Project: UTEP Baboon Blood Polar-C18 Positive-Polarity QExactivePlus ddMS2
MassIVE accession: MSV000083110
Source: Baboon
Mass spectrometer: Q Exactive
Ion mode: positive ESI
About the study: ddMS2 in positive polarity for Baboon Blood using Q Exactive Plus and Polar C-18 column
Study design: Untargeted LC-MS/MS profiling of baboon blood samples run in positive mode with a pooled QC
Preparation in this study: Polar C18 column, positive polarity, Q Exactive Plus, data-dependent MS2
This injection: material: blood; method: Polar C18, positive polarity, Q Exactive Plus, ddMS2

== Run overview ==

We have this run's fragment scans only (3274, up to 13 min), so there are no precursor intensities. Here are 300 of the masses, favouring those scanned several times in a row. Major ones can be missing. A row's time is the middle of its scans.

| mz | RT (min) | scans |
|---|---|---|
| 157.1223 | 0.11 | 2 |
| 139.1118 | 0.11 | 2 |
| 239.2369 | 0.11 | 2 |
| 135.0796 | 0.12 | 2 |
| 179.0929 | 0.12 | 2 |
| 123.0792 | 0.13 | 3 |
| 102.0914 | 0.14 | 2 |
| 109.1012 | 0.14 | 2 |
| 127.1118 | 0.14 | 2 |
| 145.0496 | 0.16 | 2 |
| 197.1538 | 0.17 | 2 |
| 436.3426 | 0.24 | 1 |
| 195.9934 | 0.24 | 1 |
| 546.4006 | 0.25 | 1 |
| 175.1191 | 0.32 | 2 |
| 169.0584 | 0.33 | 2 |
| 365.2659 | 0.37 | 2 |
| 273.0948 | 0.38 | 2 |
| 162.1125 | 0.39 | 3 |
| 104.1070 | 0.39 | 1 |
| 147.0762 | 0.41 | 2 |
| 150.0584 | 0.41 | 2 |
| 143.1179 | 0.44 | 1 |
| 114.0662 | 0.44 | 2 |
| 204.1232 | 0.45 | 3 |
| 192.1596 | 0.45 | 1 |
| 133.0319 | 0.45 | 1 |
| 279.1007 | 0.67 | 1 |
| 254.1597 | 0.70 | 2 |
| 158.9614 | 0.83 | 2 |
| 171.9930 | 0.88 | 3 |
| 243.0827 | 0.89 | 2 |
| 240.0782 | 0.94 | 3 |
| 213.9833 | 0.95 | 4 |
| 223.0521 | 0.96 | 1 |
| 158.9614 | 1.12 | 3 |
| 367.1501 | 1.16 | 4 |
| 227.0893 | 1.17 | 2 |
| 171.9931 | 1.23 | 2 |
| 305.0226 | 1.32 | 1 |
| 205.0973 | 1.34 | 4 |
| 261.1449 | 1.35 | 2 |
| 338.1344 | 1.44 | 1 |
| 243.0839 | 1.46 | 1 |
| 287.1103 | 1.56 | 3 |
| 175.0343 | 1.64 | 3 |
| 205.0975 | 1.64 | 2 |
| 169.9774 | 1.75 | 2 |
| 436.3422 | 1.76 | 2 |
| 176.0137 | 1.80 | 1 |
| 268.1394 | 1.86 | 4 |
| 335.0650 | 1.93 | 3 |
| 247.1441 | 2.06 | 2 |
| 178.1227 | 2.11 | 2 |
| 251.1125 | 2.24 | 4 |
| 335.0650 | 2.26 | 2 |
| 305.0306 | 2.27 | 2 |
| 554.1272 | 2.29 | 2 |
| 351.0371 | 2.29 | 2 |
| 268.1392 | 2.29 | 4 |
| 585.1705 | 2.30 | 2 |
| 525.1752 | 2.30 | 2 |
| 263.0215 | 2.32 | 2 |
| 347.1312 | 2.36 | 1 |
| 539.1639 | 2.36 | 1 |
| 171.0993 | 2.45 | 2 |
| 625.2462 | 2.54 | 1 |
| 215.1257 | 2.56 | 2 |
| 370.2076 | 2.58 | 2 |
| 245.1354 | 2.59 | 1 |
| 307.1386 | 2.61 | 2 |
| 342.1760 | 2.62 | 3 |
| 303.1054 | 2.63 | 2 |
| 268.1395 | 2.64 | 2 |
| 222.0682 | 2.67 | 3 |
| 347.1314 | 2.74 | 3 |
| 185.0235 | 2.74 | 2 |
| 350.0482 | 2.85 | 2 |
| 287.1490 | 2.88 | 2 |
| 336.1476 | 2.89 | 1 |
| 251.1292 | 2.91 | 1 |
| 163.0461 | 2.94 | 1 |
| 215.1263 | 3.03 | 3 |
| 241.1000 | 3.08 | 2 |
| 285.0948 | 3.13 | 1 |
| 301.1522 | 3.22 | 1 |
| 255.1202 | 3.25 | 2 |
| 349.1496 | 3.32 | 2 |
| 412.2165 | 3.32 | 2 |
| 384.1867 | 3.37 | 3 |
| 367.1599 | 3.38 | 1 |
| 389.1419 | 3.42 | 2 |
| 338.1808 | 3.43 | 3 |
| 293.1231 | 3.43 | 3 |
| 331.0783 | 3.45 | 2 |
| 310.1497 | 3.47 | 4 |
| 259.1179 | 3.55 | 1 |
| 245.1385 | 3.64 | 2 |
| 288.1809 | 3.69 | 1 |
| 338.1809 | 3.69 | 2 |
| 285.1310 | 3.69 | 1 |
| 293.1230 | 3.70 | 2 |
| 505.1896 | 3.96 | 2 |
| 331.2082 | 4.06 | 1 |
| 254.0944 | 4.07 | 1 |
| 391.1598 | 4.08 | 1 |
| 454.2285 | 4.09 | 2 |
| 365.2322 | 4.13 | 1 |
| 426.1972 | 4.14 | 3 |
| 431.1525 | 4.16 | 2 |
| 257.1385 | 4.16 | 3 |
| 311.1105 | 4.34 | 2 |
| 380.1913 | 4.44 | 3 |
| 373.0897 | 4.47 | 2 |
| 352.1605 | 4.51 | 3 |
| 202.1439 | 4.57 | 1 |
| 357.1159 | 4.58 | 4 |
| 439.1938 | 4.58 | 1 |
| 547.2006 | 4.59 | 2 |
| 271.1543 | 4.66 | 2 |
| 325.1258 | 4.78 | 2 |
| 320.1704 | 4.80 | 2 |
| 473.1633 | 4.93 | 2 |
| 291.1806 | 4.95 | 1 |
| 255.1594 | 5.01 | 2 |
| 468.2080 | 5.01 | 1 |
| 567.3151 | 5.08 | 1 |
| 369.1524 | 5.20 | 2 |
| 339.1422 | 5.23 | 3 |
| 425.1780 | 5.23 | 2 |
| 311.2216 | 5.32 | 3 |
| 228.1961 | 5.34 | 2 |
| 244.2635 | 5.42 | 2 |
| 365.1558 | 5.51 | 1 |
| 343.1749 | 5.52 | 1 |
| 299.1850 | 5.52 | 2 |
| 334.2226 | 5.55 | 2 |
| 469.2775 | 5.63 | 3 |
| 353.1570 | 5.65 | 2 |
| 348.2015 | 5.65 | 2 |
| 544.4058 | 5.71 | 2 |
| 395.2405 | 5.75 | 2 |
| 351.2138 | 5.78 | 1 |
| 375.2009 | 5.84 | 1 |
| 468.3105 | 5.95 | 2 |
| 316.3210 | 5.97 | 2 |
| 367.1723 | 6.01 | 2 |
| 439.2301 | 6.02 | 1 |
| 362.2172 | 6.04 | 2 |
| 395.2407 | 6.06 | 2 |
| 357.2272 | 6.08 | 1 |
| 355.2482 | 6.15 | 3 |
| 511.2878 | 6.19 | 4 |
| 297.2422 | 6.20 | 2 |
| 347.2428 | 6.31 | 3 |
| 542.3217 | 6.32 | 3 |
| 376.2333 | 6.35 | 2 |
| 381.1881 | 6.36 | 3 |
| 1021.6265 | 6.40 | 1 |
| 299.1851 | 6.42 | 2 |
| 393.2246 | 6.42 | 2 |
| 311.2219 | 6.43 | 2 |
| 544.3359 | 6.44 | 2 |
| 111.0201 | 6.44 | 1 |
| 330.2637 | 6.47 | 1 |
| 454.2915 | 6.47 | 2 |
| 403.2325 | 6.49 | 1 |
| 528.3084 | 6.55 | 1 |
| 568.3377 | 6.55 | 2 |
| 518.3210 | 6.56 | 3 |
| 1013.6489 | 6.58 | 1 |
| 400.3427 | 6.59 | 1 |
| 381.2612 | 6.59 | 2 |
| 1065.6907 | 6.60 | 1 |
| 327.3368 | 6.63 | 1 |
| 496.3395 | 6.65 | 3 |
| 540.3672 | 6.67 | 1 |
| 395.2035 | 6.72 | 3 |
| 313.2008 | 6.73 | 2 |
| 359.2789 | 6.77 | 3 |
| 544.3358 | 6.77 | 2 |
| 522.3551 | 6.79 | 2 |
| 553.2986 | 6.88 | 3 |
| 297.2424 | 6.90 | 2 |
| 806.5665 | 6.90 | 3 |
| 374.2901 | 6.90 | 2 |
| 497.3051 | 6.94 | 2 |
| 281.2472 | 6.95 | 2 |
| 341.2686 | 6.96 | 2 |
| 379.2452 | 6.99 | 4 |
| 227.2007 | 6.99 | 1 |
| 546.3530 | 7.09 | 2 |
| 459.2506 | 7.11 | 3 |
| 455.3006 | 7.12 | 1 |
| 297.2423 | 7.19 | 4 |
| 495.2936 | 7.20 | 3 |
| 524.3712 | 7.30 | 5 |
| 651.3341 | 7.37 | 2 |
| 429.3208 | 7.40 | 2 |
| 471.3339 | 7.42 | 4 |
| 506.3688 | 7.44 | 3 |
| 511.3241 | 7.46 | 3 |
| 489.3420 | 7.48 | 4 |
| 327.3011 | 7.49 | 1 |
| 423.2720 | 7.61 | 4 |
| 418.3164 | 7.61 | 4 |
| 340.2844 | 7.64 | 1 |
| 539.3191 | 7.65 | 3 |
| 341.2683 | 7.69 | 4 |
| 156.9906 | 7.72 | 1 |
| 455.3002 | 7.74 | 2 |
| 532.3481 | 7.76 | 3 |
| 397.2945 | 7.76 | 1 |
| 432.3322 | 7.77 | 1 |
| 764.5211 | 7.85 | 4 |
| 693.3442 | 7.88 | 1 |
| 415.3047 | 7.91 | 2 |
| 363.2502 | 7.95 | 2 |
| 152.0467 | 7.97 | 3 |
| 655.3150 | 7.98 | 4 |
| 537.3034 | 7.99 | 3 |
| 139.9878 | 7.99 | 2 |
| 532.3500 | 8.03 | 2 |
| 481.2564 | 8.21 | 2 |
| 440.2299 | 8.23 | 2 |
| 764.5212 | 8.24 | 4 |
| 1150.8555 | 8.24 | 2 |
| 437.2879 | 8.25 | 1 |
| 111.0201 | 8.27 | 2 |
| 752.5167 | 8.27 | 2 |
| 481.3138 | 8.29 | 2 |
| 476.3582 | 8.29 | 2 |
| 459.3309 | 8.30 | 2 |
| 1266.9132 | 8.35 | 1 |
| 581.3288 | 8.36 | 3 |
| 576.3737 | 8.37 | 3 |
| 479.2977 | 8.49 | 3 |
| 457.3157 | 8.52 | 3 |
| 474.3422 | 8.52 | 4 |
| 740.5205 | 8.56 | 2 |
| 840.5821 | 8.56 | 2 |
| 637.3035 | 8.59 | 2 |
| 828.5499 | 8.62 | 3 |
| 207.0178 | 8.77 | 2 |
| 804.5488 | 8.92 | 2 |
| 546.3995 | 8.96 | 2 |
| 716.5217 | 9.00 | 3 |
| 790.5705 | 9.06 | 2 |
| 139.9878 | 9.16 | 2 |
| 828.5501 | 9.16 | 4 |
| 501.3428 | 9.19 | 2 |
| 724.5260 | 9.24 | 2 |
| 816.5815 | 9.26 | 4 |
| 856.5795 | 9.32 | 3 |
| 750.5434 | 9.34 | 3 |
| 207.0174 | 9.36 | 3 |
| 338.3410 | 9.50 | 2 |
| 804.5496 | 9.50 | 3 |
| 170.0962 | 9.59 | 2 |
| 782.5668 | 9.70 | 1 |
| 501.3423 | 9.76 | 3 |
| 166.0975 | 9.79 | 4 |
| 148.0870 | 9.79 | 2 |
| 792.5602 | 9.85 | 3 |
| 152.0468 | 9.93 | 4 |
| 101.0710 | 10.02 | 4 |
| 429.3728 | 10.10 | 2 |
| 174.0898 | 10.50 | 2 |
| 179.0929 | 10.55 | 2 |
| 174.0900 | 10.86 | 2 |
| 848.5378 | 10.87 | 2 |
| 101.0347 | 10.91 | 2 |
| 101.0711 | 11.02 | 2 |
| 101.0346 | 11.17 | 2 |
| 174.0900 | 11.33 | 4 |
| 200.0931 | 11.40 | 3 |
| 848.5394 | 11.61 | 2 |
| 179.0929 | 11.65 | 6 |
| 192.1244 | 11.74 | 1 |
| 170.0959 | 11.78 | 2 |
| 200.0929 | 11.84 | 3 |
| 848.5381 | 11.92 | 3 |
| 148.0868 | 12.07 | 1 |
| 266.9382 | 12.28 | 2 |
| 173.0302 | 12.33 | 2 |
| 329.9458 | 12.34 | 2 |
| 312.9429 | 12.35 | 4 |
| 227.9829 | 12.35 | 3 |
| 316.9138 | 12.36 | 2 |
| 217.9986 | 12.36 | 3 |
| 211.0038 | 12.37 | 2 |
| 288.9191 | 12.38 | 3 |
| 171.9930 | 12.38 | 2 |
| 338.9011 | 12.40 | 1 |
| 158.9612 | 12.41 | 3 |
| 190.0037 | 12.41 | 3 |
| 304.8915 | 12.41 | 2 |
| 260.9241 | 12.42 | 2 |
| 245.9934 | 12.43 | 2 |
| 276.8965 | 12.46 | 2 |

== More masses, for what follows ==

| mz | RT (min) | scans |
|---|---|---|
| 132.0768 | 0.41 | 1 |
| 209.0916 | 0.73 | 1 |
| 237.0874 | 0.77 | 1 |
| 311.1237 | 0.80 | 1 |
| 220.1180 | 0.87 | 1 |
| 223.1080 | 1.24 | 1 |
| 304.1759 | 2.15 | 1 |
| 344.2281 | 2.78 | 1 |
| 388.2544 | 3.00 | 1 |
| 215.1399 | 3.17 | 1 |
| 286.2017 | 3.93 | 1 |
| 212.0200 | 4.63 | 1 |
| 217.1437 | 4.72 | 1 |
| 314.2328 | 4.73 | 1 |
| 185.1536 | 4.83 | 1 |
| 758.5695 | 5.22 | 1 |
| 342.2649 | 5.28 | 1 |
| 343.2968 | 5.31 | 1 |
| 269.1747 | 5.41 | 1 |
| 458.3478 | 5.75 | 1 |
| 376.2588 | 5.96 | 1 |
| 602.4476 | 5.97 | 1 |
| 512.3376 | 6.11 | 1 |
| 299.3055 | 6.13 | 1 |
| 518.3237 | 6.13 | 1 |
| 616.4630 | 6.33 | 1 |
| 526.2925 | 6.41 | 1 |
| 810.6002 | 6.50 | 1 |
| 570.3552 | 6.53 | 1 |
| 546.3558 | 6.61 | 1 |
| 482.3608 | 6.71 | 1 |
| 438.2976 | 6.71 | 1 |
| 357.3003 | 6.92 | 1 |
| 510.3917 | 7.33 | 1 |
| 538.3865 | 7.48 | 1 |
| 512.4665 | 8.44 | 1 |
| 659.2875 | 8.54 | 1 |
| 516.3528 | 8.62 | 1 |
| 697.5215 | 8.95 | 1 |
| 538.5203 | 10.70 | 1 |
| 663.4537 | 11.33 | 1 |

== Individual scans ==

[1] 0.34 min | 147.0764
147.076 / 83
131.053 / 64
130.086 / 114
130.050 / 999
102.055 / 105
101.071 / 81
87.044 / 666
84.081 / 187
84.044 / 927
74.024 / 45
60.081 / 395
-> Likely Glutamine, NC(=O)CCC(N)C(=O)O (C5H10N2O3, [M+H]+). Class: Carboxylic acids and derivatives.
Chance of each structure for C5H10N2O3 [M+H]+: Glutamine, NC(=O)CCC(N)C(=O)O 0.86; other 0.14
Assigned peaks: 60.081 C3H10N+ (loss of C2HNO3); 74.024 C2H4NO2+ (loss of C3H7NO); 84.044 C4H6NO+ (loss of CH5NO2); 87.044 C4H7O2+ (loss of CH4N2O); 101.071 C4H9N2O+ (loss of CH2O2); 102.055 C4H8NO2+ (loss of CH3NO); 130.050 C5H8NO3+ (loss of NH3); 147.076 C5H11N2O3+ precursor

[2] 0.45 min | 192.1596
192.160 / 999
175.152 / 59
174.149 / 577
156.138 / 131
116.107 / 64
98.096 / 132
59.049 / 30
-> Triisopropanolamine, C9H21NO3, [M+H]+, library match (level 2). SMILES CC(O)CN(CC(C)O)CC(C)O Stereochemistry is not determined.
Assigned peaks: 59.049 C3H7O+ (loss of C6H15NO2); 98.096 C6H12N+; 116.107 C6H14NO+ (loss of C3H8O2); 156.138 C9H18NO+ (loss of 2 H2O); 174.149 C9H20NO2+ (loss of H2O); 192.160 C9H22NO3+ precursor

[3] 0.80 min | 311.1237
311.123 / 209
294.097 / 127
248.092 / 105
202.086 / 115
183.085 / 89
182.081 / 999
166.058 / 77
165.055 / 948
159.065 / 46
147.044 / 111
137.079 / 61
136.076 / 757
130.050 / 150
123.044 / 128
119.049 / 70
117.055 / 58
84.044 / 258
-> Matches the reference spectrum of Glutamyltyrosine. Formula C14H18N2O6, ion [M+H]+, structure NC(CCC(O)=NC(Cc1ccc(O)cc1)C(=O)O)C(=O)O. Compound class: Carboxylic acids and derivatives.
Assigned peaks: 84.044 C4H6NO+; 119.049 C8H7O+ (loss of C6H12N2O5); 123.044 C7H7O2+ (loss of C7H12N2O4); 130.050 C5H8NO3+ (loss of C9H11NO3); 136.076 C8H10NO+ tyrosine immonium; 147.044 C9H7O2+ (loss of C5H12N2O4); 165.055 C9H9O3+ (*C(Cc1ccc(O)cc1)C(=O)O); 182.081 C9H12NO3+ (loss of C5H7NO3); 202.086 C12H12NO2+ (loss of C2H7NO4); 248.092 C13H14NO4+ (loss of CH5NO2); 294.097 C14H16NO6+ (loss of NH3); 311.123 C14H19N2O6+ precursor

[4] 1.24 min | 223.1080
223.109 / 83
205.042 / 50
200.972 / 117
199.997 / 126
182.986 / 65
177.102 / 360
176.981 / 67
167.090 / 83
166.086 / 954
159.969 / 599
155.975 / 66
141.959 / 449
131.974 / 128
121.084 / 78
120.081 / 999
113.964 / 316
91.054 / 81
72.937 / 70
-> [M+H]+ of C11H14N2O3: Glycyl-phenylalanine, NCC(=O)NC(Cc1ccccc1)C(=O)O, or an isomer much like it. Class: Carboxylic acids and derivatives.
Assigned peaks: 91.054 C7H7+ (loss of C4H8N2O3); 120.081 C8H10N+ (loss of C3H5NO3); 166.086 C9H12NO2+ (loss of C2H3NO); 177.102 C10H13N2O+ (loss of CH2O2); 223.109 C11H15N2O3+ precursor

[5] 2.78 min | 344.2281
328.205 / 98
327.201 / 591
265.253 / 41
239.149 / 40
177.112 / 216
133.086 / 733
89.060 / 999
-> Best structure, with high confidence: heptaethylene glycol, OCCOCCOCCOCCOCCOCCOCCO (C14H30O8, [M+NH4]+). Class: Organooxygen compounds.
Chance of each structure for C14H30O8 [M+NH4]+: heptaethylene glycol, OCCOCCOCCOCCOCCOCCOCCO 0.95; other 0.05
Assigned peaks: 89.060 C4H9O2+ (*CCOCCO); 133.086 C6H13O3+ (*CCOCCOCCO); 177.112 C8H17O4+ (*CCOCCOCCOCCO); 239.149 C10H23O6+ (*OCCOCCOCCOCCOCCO); 327.201 C14H31O8+ (loss of NH3)

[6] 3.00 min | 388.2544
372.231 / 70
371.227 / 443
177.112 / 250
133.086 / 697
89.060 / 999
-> Best structure, with high confidence: Octaethylene glycol, OCCOCCOCCOCCOCCOCCOCCOCCO (C16H34O9, [M+NH4]+). Class: Organooxygen compounds.
Chance of each structure for C16H34O9 [M+NH4]+: Octaethylene glycol, OCCOCCOCCOCCOCCOCCOCCOCCO 0.91; other 0.09
Assigned peaks: 89.060 C4H9O2+ (*CCOCCO); 133.086 C6H13O3+ (*CCOCCOCCO); 177.112 C8H17O4+ (*CCOCCOCCOCCO); 371.227 C16H35O9+ (loss of NH3)

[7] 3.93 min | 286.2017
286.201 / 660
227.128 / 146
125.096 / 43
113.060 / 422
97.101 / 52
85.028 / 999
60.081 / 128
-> [M+H]+ of CAR 8:1, C15H27NO4 (rule-based lipid annotation).
Assigned peaks: 60.081 C3H10N+; 85.028 C4H5O2+; 97.101 C7H13+ (loss of C8H15NO4); 113.060 C6H9O2+ (loss of C9H19NO2); 125.096 C8H13O+ (loss of C7H15NO3); 227.128 C12H19O4+ (loss of C3H9N); 286.201 C15H28NO4+ precursor

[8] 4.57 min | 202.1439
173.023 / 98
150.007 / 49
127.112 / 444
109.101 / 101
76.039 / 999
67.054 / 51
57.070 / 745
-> C10H19NO3, seen as [M+H]+. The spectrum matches Capryloylglycine, CCCCCCCC(O)=NCC(=O)O (MSI level 2). Compound class: Organic acids and derivatives / Carboxylic acids and derivatives.
Assigned peaks: 57.070 C4H9+ (*CCCC); 67.054 C5H7+ (loss of C5H13NO3); 76.039 C2H6NO2+ (loss of C8H14O); 109.101 C8H13+ (loss of C2H7NO3); 127.112 C8H15O+ (loss of C2H5NO2)

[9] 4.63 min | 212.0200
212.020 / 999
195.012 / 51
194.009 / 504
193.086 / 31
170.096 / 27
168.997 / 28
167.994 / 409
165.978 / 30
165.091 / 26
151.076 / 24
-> Likely 2-(1,3-benzothiazol-2-ylsulfanyl)ethanol, OCCSc1nc2ccccc2s1 (C9H9NOS2, [M+H]+). Class: Benzothiazoles.
Chance of each structure for C9H9NOS2 [M+H]+: 2-(1,3-benzothiazol-2-ylsulfanyl)ethanol, OCCSc1nc2ccccc2s1 0.76; other 0.24
Assigned peaks: 165.978 C7H4NS2+ (loss of C2H6O); 167.994 C7H6NS2+ (loss of C2H4O); 194.009 C9H8NS2+ (loss of H2O); 212.020 C9H10NOS2+ precursor

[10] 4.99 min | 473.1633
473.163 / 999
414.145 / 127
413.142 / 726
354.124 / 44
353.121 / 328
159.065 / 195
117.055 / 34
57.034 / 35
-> Tentatively CC(=O)OCC(COC(C)=O)OCC(COC(COC(C)=O)COC(C)=O)OC(C)=O or a related isomer (C19H30O12, [M+Na]+). Class: Carboxylic acids and derivatives.
Chance of each structure for C19H30O12 [M+Na]+: CC(=O)OCC(COC(C)=O)OCC(COC(COC(C)=O)COC(C)=O)OC(C)=O 0.23; CC(=O)OCC(COCC(COC(C)=O)OC(COC(C)=O)COC(C)=O)OC(C)=O 0.12; CC(=O)OCC(COCC(COCC(COC(C)=O)OC(C)=O)OC(C)=O)OC(C)=O (in silico) 0.03; CC(=O)OCC(COCC(COC(C)=O)OC(C)=O)OCC(COC(C)=O)OC(C)=O (in silico) 0.03; other 0.59
Assigned peaks: 57.034 C3H5O+; 117.055 C5H9O3+; 159.065 C7H11O4+; 353.121 C15H22NaO8+ (loss of C4H8O4); 413.142 C17H26NaO10+ (loss of C2H4O2); 473.163 C19H30NaO12+ precursor

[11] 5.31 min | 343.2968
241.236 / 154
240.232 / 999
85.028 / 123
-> Level 3: C19H39N2O3 | [M]+ | Lauramidopropyl betaine or isomer | CCCCCCCCCCCC(=O)NCCC[N+](C)(C)CC(=O)O Chain isomers are possible. Compound class: Carboxylic acids and derivatives.
Assigned peaks: 240.232 C15H30NO+ (loss of C4H9NO2)

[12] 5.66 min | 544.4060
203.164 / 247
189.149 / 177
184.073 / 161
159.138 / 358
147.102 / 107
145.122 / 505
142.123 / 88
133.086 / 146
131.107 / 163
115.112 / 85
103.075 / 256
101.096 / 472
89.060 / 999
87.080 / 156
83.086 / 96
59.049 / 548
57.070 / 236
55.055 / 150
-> [M+NH4]+ of C26H54O10; best candidate, uncertain: CCCCOCCOCCOCCOCCOCCOCCOCCOCCOCCOCCCC. A better scan would help confirm this.
Chance of each structure for C26H54O10 [M+NH4]+: CCCCOCCOCCOCCOCCOCCOCCOCCOCCOCCOCCCC 0.51; other 0.49
Assigned peaks: 55.055 C4H7+; 57.070 C4H9+; 59.049 C3H7O+; 83.086 C6H11+; 87.080 C5H11O+; 89.060 C4H9O2+; 101.096 C6H13O+; 103.075 C5H11O2+; 115.112 C7H15O+; 131.107 C7H15O2+; 133.086 C6H13O3+; 145.122 C8H17O2+; 147.102 C7H15O3+; 159.138 C9H19O2+; 189.149 C10H21O3+; 203.164 C11H23O3+

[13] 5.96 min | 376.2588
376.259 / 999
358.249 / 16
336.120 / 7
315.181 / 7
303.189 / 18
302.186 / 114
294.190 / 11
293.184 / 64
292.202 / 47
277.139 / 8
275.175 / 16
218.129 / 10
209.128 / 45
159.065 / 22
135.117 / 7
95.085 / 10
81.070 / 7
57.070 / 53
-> Likely CC(C)(C)C(=O)Nc1cc(NC(=O)C(C)(C)C)cc(NC(=O)C(C)(C)C)c1 (C21H33N3O3, [M+H]+).
Chance of each structure for C21H33N3O3 [M+H]+: CC(C)(C)C(=O)Nc1cc(NC(=O)C(C)(C)C)cc(NC(=O)C(C)(C)C)c1 0.75; other 0.25
Assigned peaks: 57.070 C4H9+ (*C(C)(C)C); 81.070 C6H9+; 95.085 C7H11+; 135.117 C10H15+; 209.128 C11H17N2O2+ (loss of C10H17NO); 218.129 C12H16N3O+ (loss of C9H18O2); 275.175 C16H23N2O2+ (*c1cc(NC(=O)C(C)(C)C)cc(NC(=O)C(C)(C)C)c1); 292.202 C16H26N3O2+ (*Nc1cc(NC(=O)C(C)(C)C)cc(NC(=O)C(C)(C)C)c1); 302.186 C17H24N3O2+ (loss of C4H10O); 358.249 C21H32N3O2+ (loss of H2O); 376.259 C21H34N3O3+ precursor

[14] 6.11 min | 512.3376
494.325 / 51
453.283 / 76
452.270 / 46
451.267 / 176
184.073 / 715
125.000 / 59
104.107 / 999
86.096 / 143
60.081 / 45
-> Tentatively the lipid LPC 16:0;O (C24H50NO8P, [M+H]+).
Assigned peaks: 60.081 C3H10N+; 86.096 C5H12N+; 104.107 C5H14NO+; 125.000 C2H6O4P+; 184.073 C5H15NO4P+; 494.325 C24H49NO7P+ (loss of H2O)

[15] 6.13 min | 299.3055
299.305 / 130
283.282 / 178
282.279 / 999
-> Tentatively N-(2-aminoethyl)hexadecanamide, CCCCCCCCCCCCCCCC(=O)NCCN or a related isomer (C18H38N2O, [M+H]+).
Assigned peaks: 282.279 C18H36NO+ (loss of NH3); 299.305 C18H39N2O+ precursor

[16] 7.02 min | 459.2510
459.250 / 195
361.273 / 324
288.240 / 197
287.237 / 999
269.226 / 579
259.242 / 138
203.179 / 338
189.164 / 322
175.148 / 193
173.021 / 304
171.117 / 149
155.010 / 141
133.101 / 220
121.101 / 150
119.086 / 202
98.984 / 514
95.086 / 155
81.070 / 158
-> Tentatively the lipid LPA 20:4 (C23H39O7P, [M+H]+).
Assigned peaks: 81.070 C6H9+; 95.086 C7H11+; 98.984 H4O4P+; 119.086 C9H11+; 121.101 C9H13+; 133.101 C10H13+; 155.010 C3H8O5P+; 171.117 C13H15+; 173.021 C3H10O6P+; 175.148 C13H19+; 189.164 C14H21+; 203.179 C15H23+; 259.242 C19H31+; 269.226 C20H29+; 287.237 C20H31O+ (loss of C3H9O6P); 361.273 C23H37O3+ (loss of H3PO4); 459.250 C23H40O7P+ precursor

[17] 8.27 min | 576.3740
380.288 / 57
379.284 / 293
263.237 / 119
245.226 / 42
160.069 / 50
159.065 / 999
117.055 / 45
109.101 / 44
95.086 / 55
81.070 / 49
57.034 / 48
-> Tentatively 2,3-diacetyloxypropyl 9,10-diacetyloxyoctadecanoate, CCCCCCCCC(OC(C)=O)C(CCCCCCCC(=O)OCC(COC(C)=O)OC(C)=O)OC(C)=O or a related isomer (C29H50O10, [M+NH4]+).
Chance of each structure for C29H50O10 [M+NH4]+: 2,3-diacetyloxypropyl 9,10-diacetyloxyoctadecanoate, CCCCCCCCC(OC(C)=O)C(CCCCCCCC(=O)OCC(COC(C)=O)OC(C)=O)OC(C)=O 0.11; 1,3-diacetyloxypropan-2-yl 9,10-diacetyloxyoctadecanoate, CCCCCCCCC(OC(C)=O)C(CCCCCCCC(=O)OC(COC(C)=O)COC(C)=O)OC(C)=O 0.03; other 0.86
Assigned peaks: 57.034 C3H5O+; 81.070 C6H9+; 95.086 C7H11+; 109.101 C8H13+; 117.055 C5H9O3+; 159.065 C7H11O4+; 245.226 C18H29+; 263.237 C18H31O+; 379.284 C23H39O4+ (loss of C6H15NO6)

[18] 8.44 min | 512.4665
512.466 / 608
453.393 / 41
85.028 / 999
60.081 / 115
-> CAR 24:0, C31H61NO4, [M+H]+; acylcarnitine by its class-specific fragments.
Assigned peaks: 60.081 C3H10N+; 85.028 C4H5O2+; 453.393 C28H53O4+ (loss of C3H9N); 512.466 C31H62NO4+ precursor

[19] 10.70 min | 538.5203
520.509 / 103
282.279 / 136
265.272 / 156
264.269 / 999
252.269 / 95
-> The fragments point to ceramide: Cer 18:1;O2/16:0, C34H67NO3, [M+H]+. Double-bond positions are not determined.
Assigned peaks: 252.269 C17H34N+; 264.269 C18H34N+; 282.279 C18H36NO+; 520.509 C34H66NO2+ (loss of H2O)

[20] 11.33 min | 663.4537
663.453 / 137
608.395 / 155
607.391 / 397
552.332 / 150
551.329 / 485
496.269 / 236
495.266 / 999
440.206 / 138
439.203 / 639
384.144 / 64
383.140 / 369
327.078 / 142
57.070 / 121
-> [M+H]+, C42H63O4P, CC(C)(C)c1ccc(OP(=O)(Oc2ccc(C(C)(C)C)cc2C(C)(C)C)Oc2ccc(C(C)(C)C)cc2C(C)(C)C)c(C(C)(C)C)c1, Tris(2,4-di-tert-butylphenyl)phosphate [level 2] A positional isomer or stereoisomer could give the same spectrum. Class: Organic acids and derivatives > Organic phosphoric acids and derivatives.
Assigned peaks: 327.078 C18H16O4P+; 383.140 C22H24O4P+; 439.203 C26H32O4P+; 495.266 C30H40O4P+ (loss of C12H24); 551.329 C34H48O4P+ (loss of C8H16); 607.391 C38H56O4P+ (loss of C4H8); 663.453 C42H64O4P+ precursor

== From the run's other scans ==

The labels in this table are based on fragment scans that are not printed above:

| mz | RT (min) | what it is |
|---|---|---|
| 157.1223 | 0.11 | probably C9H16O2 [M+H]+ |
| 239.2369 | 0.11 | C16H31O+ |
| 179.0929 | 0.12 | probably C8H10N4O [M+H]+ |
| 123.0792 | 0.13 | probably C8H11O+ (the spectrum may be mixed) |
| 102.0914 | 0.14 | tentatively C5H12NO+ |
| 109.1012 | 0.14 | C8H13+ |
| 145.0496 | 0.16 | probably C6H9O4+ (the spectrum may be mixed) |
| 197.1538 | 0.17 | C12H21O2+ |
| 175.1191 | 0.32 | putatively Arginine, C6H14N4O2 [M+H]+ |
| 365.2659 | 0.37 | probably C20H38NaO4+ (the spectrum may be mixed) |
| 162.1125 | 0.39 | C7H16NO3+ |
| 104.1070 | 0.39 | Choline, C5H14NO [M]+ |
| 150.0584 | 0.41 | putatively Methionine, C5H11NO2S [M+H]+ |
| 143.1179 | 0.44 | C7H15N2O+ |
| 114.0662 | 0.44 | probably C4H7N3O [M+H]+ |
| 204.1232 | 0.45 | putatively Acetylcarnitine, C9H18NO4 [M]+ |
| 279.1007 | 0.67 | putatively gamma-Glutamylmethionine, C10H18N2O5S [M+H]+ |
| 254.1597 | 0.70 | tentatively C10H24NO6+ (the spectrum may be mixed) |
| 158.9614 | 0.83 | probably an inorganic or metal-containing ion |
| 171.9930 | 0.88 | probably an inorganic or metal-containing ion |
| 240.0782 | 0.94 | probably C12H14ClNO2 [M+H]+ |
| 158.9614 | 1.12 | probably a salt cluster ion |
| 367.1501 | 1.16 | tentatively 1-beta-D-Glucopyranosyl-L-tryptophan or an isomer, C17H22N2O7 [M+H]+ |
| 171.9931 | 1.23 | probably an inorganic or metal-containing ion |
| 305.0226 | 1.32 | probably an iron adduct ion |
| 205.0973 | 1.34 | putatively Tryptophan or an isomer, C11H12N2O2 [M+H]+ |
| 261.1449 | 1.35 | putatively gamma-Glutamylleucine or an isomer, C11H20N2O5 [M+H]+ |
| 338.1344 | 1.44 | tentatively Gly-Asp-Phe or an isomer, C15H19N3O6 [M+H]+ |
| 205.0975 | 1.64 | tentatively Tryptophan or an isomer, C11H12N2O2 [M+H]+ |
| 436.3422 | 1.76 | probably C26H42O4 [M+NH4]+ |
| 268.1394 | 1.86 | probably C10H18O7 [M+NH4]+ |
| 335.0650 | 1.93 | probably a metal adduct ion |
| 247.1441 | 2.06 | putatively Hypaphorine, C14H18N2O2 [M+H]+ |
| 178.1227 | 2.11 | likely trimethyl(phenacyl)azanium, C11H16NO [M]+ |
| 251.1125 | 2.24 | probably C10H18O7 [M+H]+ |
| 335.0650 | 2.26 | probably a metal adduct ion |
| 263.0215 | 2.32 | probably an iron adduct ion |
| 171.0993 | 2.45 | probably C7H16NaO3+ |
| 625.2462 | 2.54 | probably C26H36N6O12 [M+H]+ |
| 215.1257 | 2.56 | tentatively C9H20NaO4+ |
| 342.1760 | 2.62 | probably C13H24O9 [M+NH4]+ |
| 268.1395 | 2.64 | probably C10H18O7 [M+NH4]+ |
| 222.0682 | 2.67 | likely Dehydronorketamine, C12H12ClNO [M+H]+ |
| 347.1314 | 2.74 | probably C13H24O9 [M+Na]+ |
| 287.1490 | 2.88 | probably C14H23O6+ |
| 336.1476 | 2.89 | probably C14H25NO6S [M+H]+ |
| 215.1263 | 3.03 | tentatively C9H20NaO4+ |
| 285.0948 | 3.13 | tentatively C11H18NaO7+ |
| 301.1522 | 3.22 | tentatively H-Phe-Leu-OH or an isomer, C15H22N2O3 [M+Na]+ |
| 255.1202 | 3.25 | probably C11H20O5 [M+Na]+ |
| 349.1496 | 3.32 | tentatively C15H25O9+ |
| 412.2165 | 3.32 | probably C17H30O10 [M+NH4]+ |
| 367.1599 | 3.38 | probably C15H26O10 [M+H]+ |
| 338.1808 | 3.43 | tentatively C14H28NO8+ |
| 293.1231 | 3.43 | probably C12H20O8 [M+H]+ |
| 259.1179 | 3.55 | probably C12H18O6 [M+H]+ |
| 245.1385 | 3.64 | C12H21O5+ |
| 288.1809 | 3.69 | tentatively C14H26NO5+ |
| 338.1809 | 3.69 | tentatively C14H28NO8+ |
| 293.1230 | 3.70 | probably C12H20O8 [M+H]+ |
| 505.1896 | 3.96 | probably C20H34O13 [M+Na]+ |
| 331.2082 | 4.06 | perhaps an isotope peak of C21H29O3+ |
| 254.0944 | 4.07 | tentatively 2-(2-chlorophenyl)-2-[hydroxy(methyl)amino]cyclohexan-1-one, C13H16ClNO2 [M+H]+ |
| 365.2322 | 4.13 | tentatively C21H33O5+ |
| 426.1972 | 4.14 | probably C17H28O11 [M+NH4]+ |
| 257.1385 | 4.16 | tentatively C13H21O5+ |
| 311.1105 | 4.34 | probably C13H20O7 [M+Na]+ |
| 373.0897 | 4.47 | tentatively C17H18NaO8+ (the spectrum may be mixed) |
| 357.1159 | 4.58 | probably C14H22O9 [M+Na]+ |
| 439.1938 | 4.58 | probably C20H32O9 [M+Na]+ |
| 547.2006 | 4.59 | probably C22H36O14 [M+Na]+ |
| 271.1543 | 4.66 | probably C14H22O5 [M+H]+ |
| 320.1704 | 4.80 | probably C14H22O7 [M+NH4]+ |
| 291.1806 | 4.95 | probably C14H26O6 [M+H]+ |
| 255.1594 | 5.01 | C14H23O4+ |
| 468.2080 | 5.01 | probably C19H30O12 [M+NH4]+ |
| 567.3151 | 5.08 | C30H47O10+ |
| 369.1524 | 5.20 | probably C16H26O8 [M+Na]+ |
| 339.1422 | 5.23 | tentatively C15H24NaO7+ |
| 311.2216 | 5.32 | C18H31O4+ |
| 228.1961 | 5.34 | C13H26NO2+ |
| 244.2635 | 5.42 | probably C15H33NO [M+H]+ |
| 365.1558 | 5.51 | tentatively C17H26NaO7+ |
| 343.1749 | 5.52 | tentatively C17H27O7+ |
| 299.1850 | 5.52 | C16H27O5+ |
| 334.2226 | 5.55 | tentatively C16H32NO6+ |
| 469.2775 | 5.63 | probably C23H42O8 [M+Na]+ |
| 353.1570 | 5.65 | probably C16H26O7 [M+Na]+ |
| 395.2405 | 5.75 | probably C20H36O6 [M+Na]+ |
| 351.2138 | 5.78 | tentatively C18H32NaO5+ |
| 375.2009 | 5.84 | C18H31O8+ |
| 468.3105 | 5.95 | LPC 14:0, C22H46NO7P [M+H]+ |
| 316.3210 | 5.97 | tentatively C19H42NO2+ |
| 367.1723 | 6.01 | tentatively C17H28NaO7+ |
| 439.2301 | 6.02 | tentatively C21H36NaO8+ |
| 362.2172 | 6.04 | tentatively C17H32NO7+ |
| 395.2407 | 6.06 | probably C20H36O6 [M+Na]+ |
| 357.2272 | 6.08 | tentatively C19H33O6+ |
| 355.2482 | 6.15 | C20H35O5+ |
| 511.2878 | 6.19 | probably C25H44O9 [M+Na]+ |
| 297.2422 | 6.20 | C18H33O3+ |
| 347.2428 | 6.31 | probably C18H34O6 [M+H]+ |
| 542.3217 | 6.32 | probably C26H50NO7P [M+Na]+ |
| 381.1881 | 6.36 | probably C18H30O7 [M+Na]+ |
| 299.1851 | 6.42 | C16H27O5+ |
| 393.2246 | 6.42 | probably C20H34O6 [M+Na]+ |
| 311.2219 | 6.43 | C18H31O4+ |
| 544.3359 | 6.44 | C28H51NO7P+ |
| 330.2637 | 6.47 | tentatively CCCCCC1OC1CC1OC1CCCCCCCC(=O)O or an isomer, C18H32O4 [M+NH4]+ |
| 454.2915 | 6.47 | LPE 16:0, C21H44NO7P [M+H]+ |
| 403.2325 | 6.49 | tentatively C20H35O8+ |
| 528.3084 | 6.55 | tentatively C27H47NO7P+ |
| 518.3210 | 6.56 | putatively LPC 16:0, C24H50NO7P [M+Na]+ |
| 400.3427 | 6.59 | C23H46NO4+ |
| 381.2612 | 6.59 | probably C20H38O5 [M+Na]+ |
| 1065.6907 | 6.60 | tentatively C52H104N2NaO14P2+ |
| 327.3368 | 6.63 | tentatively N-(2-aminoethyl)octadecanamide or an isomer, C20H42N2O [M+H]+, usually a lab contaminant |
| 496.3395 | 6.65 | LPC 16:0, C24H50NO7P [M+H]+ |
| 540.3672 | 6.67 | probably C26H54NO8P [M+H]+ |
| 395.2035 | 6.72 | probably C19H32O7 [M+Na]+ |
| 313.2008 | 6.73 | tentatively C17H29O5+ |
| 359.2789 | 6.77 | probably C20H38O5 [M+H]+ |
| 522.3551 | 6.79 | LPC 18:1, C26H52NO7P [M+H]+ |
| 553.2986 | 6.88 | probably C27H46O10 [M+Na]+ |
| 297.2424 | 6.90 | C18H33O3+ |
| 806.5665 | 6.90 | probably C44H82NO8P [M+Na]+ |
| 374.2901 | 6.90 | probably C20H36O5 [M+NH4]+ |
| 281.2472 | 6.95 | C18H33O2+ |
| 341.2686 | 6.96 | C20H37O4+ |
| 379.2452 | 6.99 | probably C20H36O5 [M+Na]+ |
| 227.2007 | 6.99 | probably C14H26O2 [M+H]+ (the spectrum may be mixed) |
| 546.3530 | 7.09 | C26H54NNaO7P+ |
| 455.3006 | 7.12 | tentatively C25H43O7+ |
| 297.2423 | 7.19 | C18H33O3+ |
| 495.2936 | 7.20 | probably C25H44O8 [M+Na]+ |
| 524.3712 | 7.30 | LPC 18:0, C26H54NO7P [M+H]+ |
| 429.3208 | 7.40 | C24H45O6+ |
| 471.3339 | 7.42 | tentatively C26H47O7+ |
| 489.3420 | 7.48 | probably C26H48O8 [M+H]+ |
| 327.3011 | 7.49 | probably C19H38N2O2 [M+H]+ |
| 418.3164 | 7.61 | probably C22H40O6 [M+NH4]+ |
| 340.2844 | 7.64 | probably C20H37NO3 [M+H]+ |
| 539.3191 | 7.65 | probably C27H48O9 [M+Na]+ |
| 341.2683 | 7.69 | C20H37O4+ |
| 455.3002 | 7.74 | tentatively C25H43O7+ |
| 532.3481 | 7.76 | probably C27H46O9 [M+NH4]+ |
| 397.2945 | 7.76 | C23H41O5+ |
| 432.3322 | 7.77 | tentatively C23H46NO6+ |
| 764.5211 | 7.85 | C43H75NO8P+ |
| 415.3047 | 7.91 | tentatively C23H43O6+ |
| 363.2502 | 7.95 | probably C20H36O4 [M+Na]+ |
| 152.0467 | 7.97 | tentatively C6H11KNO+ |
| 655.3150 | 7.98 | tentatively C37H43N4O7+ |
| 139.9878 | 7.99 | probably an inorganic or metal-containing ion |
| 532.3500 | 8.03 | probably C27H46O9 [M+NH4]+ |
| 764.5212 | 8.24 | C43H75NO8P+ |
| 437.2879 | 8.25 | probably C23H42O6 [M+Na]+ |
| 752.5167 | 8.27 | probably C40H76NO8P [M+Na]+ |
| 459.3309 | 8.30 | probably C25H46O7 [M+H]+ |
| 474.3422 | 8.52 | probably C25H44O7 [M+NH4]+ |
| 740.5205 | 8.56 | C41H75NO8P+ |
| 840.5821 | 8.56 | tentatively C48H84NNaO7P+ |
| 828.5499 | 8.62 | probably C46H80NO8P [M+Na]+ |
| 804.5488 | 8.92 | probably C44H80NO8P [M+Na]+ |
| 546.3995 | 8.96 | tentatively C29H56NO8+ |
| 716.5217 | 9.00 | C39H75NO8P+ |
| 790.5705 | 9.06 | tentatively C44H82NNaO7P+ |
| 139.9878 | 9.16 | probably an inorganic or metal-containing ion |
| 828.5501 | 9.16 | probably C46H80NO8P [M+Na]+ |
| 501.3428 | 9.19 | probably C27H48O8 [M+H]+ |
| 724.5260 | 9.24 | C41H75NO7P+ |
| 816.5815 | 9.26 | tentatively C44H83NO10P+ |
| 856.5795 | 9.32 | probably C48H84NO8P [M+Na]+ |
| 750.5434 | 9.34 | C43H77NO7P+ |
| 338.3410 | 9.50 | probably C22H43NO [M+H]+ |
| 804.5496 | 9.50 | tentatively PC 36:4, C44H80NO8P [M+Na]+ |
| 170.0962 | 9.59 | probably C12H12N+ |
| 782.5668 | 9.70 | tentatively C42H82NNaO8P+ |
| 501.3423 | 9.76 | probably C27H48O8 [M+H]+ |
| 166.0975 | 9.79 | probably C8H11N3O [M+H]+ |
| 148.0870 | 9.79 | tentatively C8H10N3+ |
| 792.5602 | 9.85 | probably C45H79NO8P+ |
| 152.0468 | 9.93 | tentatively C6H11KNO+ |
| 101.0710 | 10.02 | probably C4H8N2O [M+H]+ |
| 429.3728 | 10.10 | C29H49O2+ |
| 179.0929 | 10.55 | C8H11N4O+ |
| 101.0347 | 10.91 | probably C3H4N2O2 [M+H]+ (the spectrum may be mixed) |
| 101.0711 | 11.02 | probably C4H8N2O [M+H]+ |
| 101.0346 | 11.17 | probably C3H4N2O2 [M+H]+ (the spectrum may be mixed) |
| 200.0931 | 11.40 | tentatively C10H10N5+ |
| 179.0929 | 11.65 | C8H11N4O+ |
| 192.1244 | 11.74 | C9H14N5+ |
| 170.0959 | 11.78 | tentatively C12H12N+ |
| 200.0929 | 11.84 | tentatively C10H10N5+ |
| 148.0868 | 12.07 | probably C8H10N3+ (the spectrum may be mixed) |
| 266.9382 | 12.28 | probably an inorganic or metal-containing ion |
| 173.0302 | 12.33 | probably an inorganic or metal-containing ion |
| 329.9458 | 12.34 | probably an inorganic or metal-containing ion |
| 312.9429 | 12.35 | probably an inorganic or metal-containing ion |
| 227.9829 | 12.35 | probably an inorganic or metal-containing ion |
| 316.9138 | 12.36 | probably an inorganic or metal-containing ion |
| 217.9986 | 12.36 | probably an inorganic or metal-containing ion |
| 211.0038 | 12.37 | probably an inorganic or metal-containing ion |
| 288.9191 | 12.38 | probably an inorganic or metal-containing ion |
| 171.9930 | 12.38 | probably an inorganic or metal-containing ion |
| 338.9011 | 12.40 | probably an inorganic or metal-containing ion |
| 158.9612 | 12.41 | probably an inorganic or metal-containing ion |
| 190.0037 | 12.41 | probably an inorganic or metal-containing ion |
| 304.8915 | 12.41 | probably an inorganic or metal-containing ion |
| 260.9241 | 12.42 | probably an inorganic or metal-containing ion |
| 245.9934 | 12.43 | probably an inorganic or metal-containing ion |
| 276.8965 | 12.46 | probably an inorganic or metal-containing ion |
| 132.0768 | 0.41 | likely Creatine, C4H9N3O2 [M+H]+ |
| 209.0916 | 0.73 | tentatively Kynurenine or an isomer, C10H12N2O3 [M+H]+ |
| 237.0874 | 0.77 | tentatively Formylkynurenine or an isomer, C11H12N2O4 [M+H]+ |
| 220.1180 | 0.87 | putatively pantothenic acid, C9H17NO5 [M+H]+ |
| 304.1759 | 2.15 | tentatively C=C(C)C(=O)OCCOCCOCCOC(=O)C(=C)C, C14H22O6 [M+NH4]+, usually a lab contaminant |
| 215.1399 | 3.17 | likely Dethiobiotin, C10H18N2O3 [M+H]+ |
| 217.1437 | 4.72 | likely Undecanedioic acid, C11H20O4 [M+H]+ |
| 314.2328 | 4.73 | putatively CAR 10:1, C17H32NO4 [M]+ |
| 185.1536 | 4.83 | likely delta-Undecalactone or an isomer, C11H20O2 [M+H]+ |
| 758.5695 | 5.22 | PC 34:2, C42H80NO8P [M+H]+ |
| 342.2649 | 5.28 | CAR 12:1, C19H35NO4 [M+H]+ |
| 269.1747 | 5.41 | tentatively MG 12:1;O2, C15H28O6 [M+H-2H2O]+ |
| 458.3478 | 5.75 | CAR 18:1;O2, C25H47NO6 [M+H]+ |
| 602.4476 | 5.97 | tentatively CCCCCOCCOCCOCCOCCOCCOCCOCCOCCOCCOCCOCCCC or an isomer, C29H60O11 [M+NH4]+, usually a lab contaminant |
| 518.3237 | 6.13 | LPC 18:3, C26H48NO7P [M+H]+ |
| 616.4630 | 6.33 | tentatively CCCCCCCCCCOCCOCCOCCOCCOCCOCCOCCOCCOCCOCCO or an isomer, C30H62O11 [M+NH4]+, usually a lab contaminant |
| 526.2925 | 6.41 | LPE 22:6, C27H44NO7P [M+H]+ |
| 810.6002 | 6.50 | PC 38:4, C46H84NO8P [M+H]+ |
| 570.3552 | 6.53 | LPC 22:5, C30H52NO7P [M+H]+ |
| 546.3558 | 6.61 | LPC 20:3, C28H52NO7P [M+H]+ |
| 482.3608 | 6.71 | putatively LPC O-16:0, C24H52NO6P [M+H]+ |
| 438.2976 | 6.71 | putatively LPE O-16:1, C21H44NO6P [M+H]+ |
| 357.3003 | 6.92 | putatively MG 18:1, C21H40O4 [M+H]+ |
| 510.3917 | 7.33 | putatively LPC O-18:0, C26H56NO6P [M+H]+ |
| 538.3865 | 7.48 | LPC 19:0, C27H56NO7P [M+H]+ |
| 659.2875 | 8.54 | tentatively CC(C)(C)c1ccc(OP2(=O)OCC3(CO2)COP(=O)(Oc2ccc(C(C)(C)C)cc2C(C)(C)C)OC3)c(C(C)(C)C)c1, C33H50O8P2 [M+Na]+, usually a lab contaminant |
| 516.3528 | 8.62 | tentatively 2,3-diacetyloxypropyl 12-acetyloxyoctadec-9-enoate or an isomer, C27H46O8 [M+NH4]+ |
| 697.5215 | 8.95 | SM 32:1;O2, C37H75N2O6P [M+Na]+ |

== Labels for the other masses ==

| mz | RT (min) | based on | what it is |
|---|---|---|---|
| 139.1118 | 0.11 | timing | probably [M+H-H2O]+ of the molecule that gives 157.1223 (C9H16O2) |
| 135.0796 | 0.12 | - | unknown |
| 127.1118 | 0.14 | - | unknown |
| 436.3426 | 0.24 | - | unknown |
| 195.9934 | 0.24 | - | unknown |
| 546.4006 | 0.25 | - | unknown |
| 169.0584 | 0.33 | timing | probably [M+Na]+ of the molecule that gives 147.0762 (likely Glutamine) |
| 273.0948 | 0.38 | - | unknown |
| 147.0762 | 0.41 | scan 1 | likely Glutamine, C5H10N2O3 [M+H]+ |
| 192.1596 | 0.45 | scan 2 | putatively Triisopropanolamine, C9H21NO3 [M+H]+, usually a lab contaminant |
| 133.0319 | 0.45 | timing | probably [M+H-NH3]+ of the molecule that gives 150.0584 (putatively Methionine) |
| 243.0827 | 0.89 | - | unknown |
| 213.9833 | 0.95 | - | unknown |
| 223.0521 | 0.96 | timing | probably [M+H-NH3]+ of the molecule that gives 240.0782 (C12H14ClNO2) |
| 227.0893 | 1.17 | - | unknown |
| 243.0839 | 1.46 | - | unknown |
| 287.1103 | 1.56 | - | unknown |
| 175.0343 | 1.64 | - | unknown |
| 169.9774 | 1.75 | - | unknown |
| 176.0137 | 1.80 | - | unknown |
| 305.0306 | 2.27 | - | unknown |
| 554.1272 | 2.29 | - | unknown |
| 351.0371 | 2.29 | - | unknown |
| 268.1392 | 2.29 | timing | probably [M+NH4]+ of the molecule that gives 251.1125 (C10H18O7) |
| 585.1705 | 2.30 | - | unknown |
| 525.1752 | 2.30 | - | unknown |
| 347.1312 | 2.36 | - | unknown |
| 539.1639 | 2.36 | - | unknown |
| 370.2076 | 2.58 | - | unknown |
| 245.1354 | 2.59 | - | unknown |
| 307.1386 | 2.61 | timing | probably [M+H-H2O]+ of the molecule that gives 342.1760 (C13H24O9) |
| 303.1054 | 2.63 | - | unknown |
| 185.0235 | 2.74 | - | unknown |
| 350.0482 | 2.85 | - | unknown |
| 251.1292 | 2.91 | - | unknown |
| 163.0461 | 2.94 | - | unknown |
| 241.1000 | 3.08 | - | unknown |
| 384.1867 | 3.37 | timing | probably [M+NH4]+ of the molecule that gives 367.1599 (C15H26O10) |
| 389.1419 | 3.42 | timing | probably [M+Na]+ of the molecule that gives 367.1599 (C15H26O10) |
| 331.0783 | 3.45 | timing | probably [M+K]+ of the molecule that gives 293.1231 (C12H20O8) |
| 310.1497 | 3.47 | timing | probably [M+NH4]+ of the molecule that gives 293.1231 (C12H20O8) |
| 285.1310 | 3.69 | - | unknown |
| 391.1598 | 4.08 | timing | probably [M+H-H2O]+ of the molecule that gives 426.1972 (C17H28O11) |
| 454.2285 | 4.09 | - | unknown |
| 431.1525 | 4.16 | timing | probably [M+Na]+ of the molecule that gives 426.1972 (C17H28O11) |
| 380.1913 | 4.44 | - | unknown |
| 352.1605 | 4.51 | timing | probably [M+NH4]+ of the molecule that gives 357.1159 (C14H22O9) |
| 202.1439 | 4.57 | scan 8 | putatively Capryloylglycine, C10H19NO3 [M+H]+ |
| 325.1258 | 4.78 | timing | probably [M+Na]+ of the molecule that gives 320.1704 (C14H22O7) |
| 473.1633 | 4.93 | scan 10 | tentatively CC(=O)OCC(COC(C)=O)OCC(COC(COC(C)=O)COC(C)=O)OC(C)=O or an isomer, C19H30O12 [M+Na]+, usually a lab contaminant |
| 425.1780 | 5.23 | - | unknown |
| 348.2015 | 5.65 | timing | probably [M+NH4]+ of the molecule that gives 353.1570 (C16H26O7) |
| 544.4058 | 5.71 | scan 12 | tentatively CCCCOCCOCCOCCOCCOCCOCCOCCOCCOCCOCCCC, C26H54O10 [M+NH4]+, usually a lab contaminant |
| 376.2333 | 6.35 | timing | probably [M+NH4]+ of the molecule that gives 381.1881 (C18H30O7) |
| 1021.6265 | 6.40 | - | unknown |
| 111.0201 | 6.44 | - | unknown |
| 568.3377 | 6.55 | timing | probably [M+Na]+ of the molecule that gives 546.3558 (LPC 20:3) |
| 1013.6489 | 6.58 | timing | probably [2M+Na]+ of the molecule that gives 518.3210 (putatively LPC 16:0) |
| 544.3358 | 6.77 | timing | probably [M+Na]+ of the molecule that gives 522.3551 (LPC 18:1) |
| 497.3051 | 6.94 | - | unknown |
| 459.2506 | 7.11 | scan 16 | tentatively LPA 20:4, C23H39O7P [M+H]+ |
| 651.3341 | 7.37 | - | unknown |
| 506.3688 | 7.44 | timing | probably [M+NH4]+ of the molecule that gives 489.3420 (C26H48O8) |
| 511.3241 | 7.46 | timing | probably [M+Na]+ of the molecule that gives 489.3420 (C26H48O8) |
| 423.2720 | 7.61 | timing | probably [M+Na]+ of the molecule that gives 418.3164 (C22H40O6) |
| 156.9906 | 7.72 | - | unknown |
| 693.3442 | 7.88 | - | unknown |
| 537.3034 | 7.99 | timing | probably [M+Na]+ of the molecule that gives 532.3500 (C27H46O9) |
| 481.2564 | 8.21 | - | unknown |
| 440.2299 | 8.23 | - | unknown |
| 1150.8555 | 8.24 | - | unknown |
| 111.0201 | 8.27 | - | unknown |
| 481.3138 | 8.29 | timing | probably [M+Na]+ of the molecule that gives 459.3309 (C25H46O7) |
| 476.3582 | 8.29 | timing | probably [M+NH4]+ of the molecule that gives 459.3309 (C25H46O7) |
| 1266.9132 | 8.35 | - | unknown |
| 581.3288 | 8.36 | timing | probably [M+Na]+ of the molecule that gives 576.3737 (C29H50O10) |
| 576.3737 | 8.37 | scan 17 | tentatively 2,3-diacetyloxypropyl 9,10-diacetyloxyoctadecanoate or an isomer, C29H50O10 [M+NH4]+ |
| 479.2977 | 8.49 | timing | probably [M+Na]+ of the molecule that gives 474.3422 (C25H44O7) |
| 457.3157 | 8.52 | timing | probably [M+H]+ of the molecule that gives 474.3422 (C25H44O7) |
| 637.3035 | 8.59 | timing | probably [M+H]+ of the molecule that gives 659.2875 (C33H50O8P2), usually a lab contaminant |
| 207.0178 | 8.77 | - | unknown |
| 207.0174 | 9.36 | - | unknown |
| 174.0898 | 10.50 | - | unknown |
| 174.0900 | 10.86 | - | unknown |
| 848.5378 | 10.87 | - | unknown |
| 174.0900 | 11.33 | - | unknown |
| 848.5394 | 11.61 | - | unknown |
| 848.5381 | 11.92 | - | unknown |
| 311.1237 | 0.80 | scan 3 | putatively Glutamyltyrosine, C14H18N2O6 [M+H]+ |
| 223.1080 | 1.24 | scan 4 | Glycyl-phenylalanine or an isomer, C11H14N2O3 [M+H]+ |
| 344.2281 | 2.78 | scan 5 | heptaethylene glycol, C14H30O8 [M+NH4]+, usually a lab contaminant |
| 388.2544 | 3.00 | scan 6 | Octaethylene glycol, C16H34O9 [M+NH4]+, usually a lab contaminant |
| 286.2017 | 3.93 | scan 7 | CAR 8:1, C15H27NO4 [M+H]+ |
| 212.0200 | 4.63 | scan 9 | likely 2-(1,3-benzothiazol-2-ylsulfanyl)ethanol, C9H9NOS2 [M+H]+, usually a lab contaminant |
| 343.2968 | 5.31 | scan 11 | tentatively Lauramidopropyl betaine or an isomer, C19H39N2O3 [M]+, usually a lab contaminant |
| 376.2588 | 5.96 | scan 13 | likely CC(C)(C)C(=O)Nc1cc(NC(=O)C(C)(C)C)cc(NC(=O)C(C)(C)C)c1, C21H33N3O3 [M+H]+, usually a lab contaminant |
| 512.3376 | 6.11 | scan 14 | tentatively LPC 16:0;O, C24H50NO8P [M+H]+ |
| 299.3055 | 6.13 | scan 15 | tentatively N-(2-aminoethyl)hexadecanamide or an isomer, C18H38N2O [M+H]+, usually a lab contaminant |
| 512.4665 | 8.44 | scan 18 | CAR 24:0, C31H61NO4 [M+H]+ |
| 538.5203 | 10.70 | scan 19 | Cer 18:1;O2/16:0, C34H67NO3 [M+H]+ |
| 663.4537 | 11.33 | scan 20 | putatively Tris(2,4-di-tert-butylphenyl)phosphate, C42H63O4P [M+H]+, usually a lab contaminant |

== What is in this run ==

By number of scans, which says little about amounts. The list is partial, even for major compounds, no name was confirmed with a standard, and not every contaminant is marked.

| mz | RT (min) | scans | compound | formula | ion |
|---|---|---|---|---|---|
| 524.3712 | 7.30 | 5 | LPC 18:0 | C26H54NO7P | [M+H]+ |
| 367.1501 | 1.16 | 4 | tentatively 1-beta-D-Glucopyranosyl-L-tryptophan or an isomer | C17H22N2O7 | [M+H]+ |
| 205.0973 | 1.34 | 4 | putatively Tryptophan or an isomer | C11H12N2O2 | [M+H]+ |
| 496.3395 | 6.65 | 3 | LPC 16:0 | C24H50NO7P | [M+H]+ |
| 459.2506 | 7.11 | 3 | tentatively LPA 20:4 | C23H39O7P | [M+H]+ |
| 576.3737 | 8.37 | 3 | tentatively 2,3-diacetyloxypropyl 9,10-diacetyloxyoctadecanoate or an isomer | C29H50O10 | [M+NH4]+ |
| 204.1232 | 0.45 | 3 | putatively Acetylcarnitine | C9H18NO4 | [M]+ |
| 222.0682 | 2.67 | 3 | likely Dehydronorketamine | C12H12ClNO | [M+H]+ |
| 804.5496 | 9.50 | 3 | tentatively PC 36:4 | C44H80NO8P | [M+Na]+ |
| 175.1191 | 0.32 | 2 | putatively Arginine | C6H14N4O2 | [M+H]+ |
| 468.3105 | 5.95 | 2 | LPC 14:0 | C22H46NO7P | [M+H]+ |
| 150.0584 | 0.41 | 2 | putatively Methionine | C5H11NO2S | [M+H]+ |
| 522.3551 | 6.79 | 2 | LPC 18:1 | C26H52NO7P | [M+H]+ |
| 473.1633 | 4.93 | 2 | tentatively CC(=O)OCC(COC(C)=O)OCC(COC(COC(C)=O)COC(C)=O)OC(C)=O or an isomer, usually a lab contaminant | C19H30O12 | [M+Na]+ |
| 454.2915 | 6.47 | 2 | LPE 16:0 | C21H44NO7P | [M+H]+ |
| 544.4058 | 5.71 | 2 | tentatively CCCCOCCOCCOCCOCCOCCOCCOCCOCCOCCOCCCC, usually a lab contaminant | C26H54O10 | [M+NH4]+ |
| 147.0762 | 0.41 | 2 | likely Glutamine | C5H10N2O3 | [M+H]+ |
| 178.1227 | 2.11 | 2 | likely trimethyl(phenacyl)azanium | C11H16NO | [M]+ |
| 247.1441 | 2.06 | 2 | putatively Hypaphorine | C14H18N2O2 | [M+H]+ |
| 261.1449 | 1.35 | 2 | putatively gamma-Glutamylleucine or an isomer | C11H20N2O5 | [M+H]+ |
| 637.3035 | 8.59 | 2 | tentatively CC(C)(C)c1ccc(OP2(=O)OCC3(CO2)COP(=O)(Oc2ccc(C(C)(C)C)cc2C(C)(C)C)OC3)c(C(C)(C)C)c1, usually a lab contaminant | C33H50O8P2 | probably [M+H]+ |
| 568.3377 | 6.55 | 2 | LPC 20:3 | C28H52NO7P | probably [M+Na]+ |
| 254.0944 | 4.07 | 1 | tentatively 2-(2-chlorophenyl)-2-[hydroxy(methyl)amino]cyclohexan-1-one | C13H16ClNO2 | [M+H]+ |
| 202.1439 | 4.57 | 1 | putatively Capryloylglycine | C10H19NO3 | [M+H]+ |
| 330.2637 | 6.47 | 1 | tentatively CCCCCC1OC1CC1OC1CCCCCCCC(=O)O or an isomer | C18H32O4 | [M+NH4]+ |
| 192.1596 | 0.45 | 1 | putatively Triisopropanolamine, usually a lab contaminant | C9H21NO3 | [M+H]+ |
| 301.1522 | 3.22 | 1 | tentatively H-Phe-Leu-OH or an isomer | C15H22N2O3 | [M+Na]+ |
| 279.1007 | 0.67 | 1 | putatively gamma-Glutamylmethionine | C10H18N2O5S | [M+H]+ |
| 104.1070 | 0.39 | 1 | Choline | C5H14NO | [M]+ |
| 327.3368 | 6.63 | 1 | tentatively N-(2-aminoethyl)octadecanamide or an isomer, usually a lab contaminant | C20H42N2O | [M+H]+ |
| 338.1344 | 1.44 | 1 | tentatively Gly-Asp-Phe or an isomer | C15H19N3O6 | [M+H]+ |
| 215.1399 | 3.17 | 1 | likely Dethiobiotin | C10H18N2O3 | [M+H]+ |
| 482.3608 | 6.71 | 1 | putatively LPC O-16:0 | C24H52NO6P | [M+H]+ |
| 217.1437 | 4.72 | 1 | likely Undecanedioic acid | C11H20O4 | [M+H]+ |
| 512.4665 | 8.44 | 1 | CAR 24:0 | C31H61NO4 | [M+H]+ |
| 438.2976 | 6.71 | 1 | putatively LPE O-16:1 | C21H44NO6P | [M+H]+ |
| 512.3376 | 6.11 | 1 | tentatively LPC 16:0;O | C24H50NO8P | [M+H]+ |
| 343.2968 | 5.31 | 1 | tentatively Lauramidopropyl betaine or an isomer, usually a lab contaminant | C19H39N2O3 | [M]+ |
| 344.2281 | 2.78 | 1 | heptaethylene glycol, usually a lab contaminant | C14H30O8 | [M+NH4]+ |
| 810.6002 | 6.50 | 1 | PC 38:4 | C46H84NO8P | [M+H]+ |
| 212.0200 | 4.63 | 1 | likely 2-(1,3-benzothiazol-2-ylsulfanyl)ethanol, usually a lab contaminant | C9H9NOS2 | [M+H]+ |
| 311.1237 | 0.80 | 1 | putatively Glutamyltyrosine | C14H18N2O6 | [M+H]+ |
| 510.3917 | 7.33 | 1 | putatively LPC O-18:0 | C26H56NO6P | [M+H]+ |
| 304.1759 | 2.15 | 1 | tentatively C=C(C)C(=O)OCCOCCOCCOC(=O)C(=C)C, usually a lab contaminant | C14H22O6 | [M+NH4]+ |
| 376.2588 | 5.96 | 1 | likely CC(C)(C)C(=O)Nc1cc(NC(=O)C(C)(C)C)cc(NC(=O)C(C)(C)C)c1, usually a lab contaminant | C21H33N3O3 | [M+H]+ |
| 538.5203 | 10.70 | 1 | Cer 18:1;O2/16:0 | C34H67NO3 | [M+H]+ |
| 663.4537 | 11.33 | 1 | putatively Tris(2,4-di-tert-butylphenyl)phosphate, usually a lab contaminant | C42H63O4P | [M+H]+ |
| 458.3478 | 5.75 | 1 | CAR 18:1;O2 | C25H47NO6 | [M+H]+ |
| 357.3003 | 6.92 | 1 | putatively MG 18:1 | C21H40O4 | [M+H]+ |
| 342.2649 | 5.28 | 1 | CAR 12:1 | C19H35NO4 | [M+H]+ |
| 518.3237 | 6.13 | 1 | LPC 18:3 | C26H48NO7P | [M+H]+ |
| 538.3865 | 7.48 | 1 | LPC 19:0 | C27H56NO7P | [M+H]+ |
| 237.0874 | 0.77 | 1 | tentatively Formylkynurenine or an isomer | C11H12N2O4 | [M+H]+ |
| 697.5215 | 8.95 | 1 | SM 32:1;O2 | C37H75N2O6P | [M+Na]+ |
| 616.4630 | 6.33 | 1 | tentatively CCCCCCCCCCOCCOCCOCCOCCOCCOCCOCCOCCOCCOCCO or an isomer, usually a lab contaminant | C30H62O11 | [M+NH4]+ |
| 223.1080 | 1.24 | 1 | Glycyl-phenylalanine or an isomer | C11H14N2O3 | [M+H]+ |
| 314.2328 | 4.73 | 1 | putatively CAR 10:1 | C17H32NO4 | [M]+ |
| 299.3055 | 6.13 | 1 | tentatively N-(2-aminoethyl)hexadecanamide or an isomer, usually a lab contaminant | C18H38N2O | [M+H]+ |
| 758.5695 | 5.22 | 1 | PC 34:2 | C42H80NO8P | [M+H]+ |
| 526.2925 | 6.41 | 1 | LPE 22:6 | C27H44NO7P | [M+H]+ |
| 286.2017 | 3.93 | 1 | CAR 8:1 | C15H27NO4 | [M+H]+ |
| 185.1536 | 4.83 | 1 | likely delta-Undecalactone or an isomer | C11H20O2 | [M+H]+ |
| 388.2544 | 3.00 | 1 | Octaethylene glycol, usually a lab contaminant | C16H34O9 | [M+NH4]+ |
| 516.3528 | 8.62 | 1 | tentatively 2,3-diacetyloxypropyl 12-acetyloxyoctadec-9-enoate or an isomer | C27H46O8 | [M+NH4]+ |
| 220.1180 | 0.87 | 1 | putatively pantothenic acid | C9H17NO5 | [M+H]+ |
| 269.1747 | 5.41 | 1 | tentatively MG 12:1;O2 | C15H28O6 | [M+H-2H2O]+ |
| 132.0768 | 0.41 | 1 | likely Creatine | C4H9N3O2 | [M+H]+ |
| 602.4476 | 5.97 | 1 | tentatively CCCCCOCCOCCOCCOCCOCCOCCOCCOCCOCCOCCOCCCC or an isomer, usually a lab contaminant | C29H60O11 | [M+NH4]+ |
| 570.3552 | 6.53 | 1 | LPC 22:5 | C30H52NO7P | [M+H]+ |
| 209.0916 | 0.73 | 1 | tentatively Kynurenine or an isomer | C10H12N2O3 | [M+H]+ |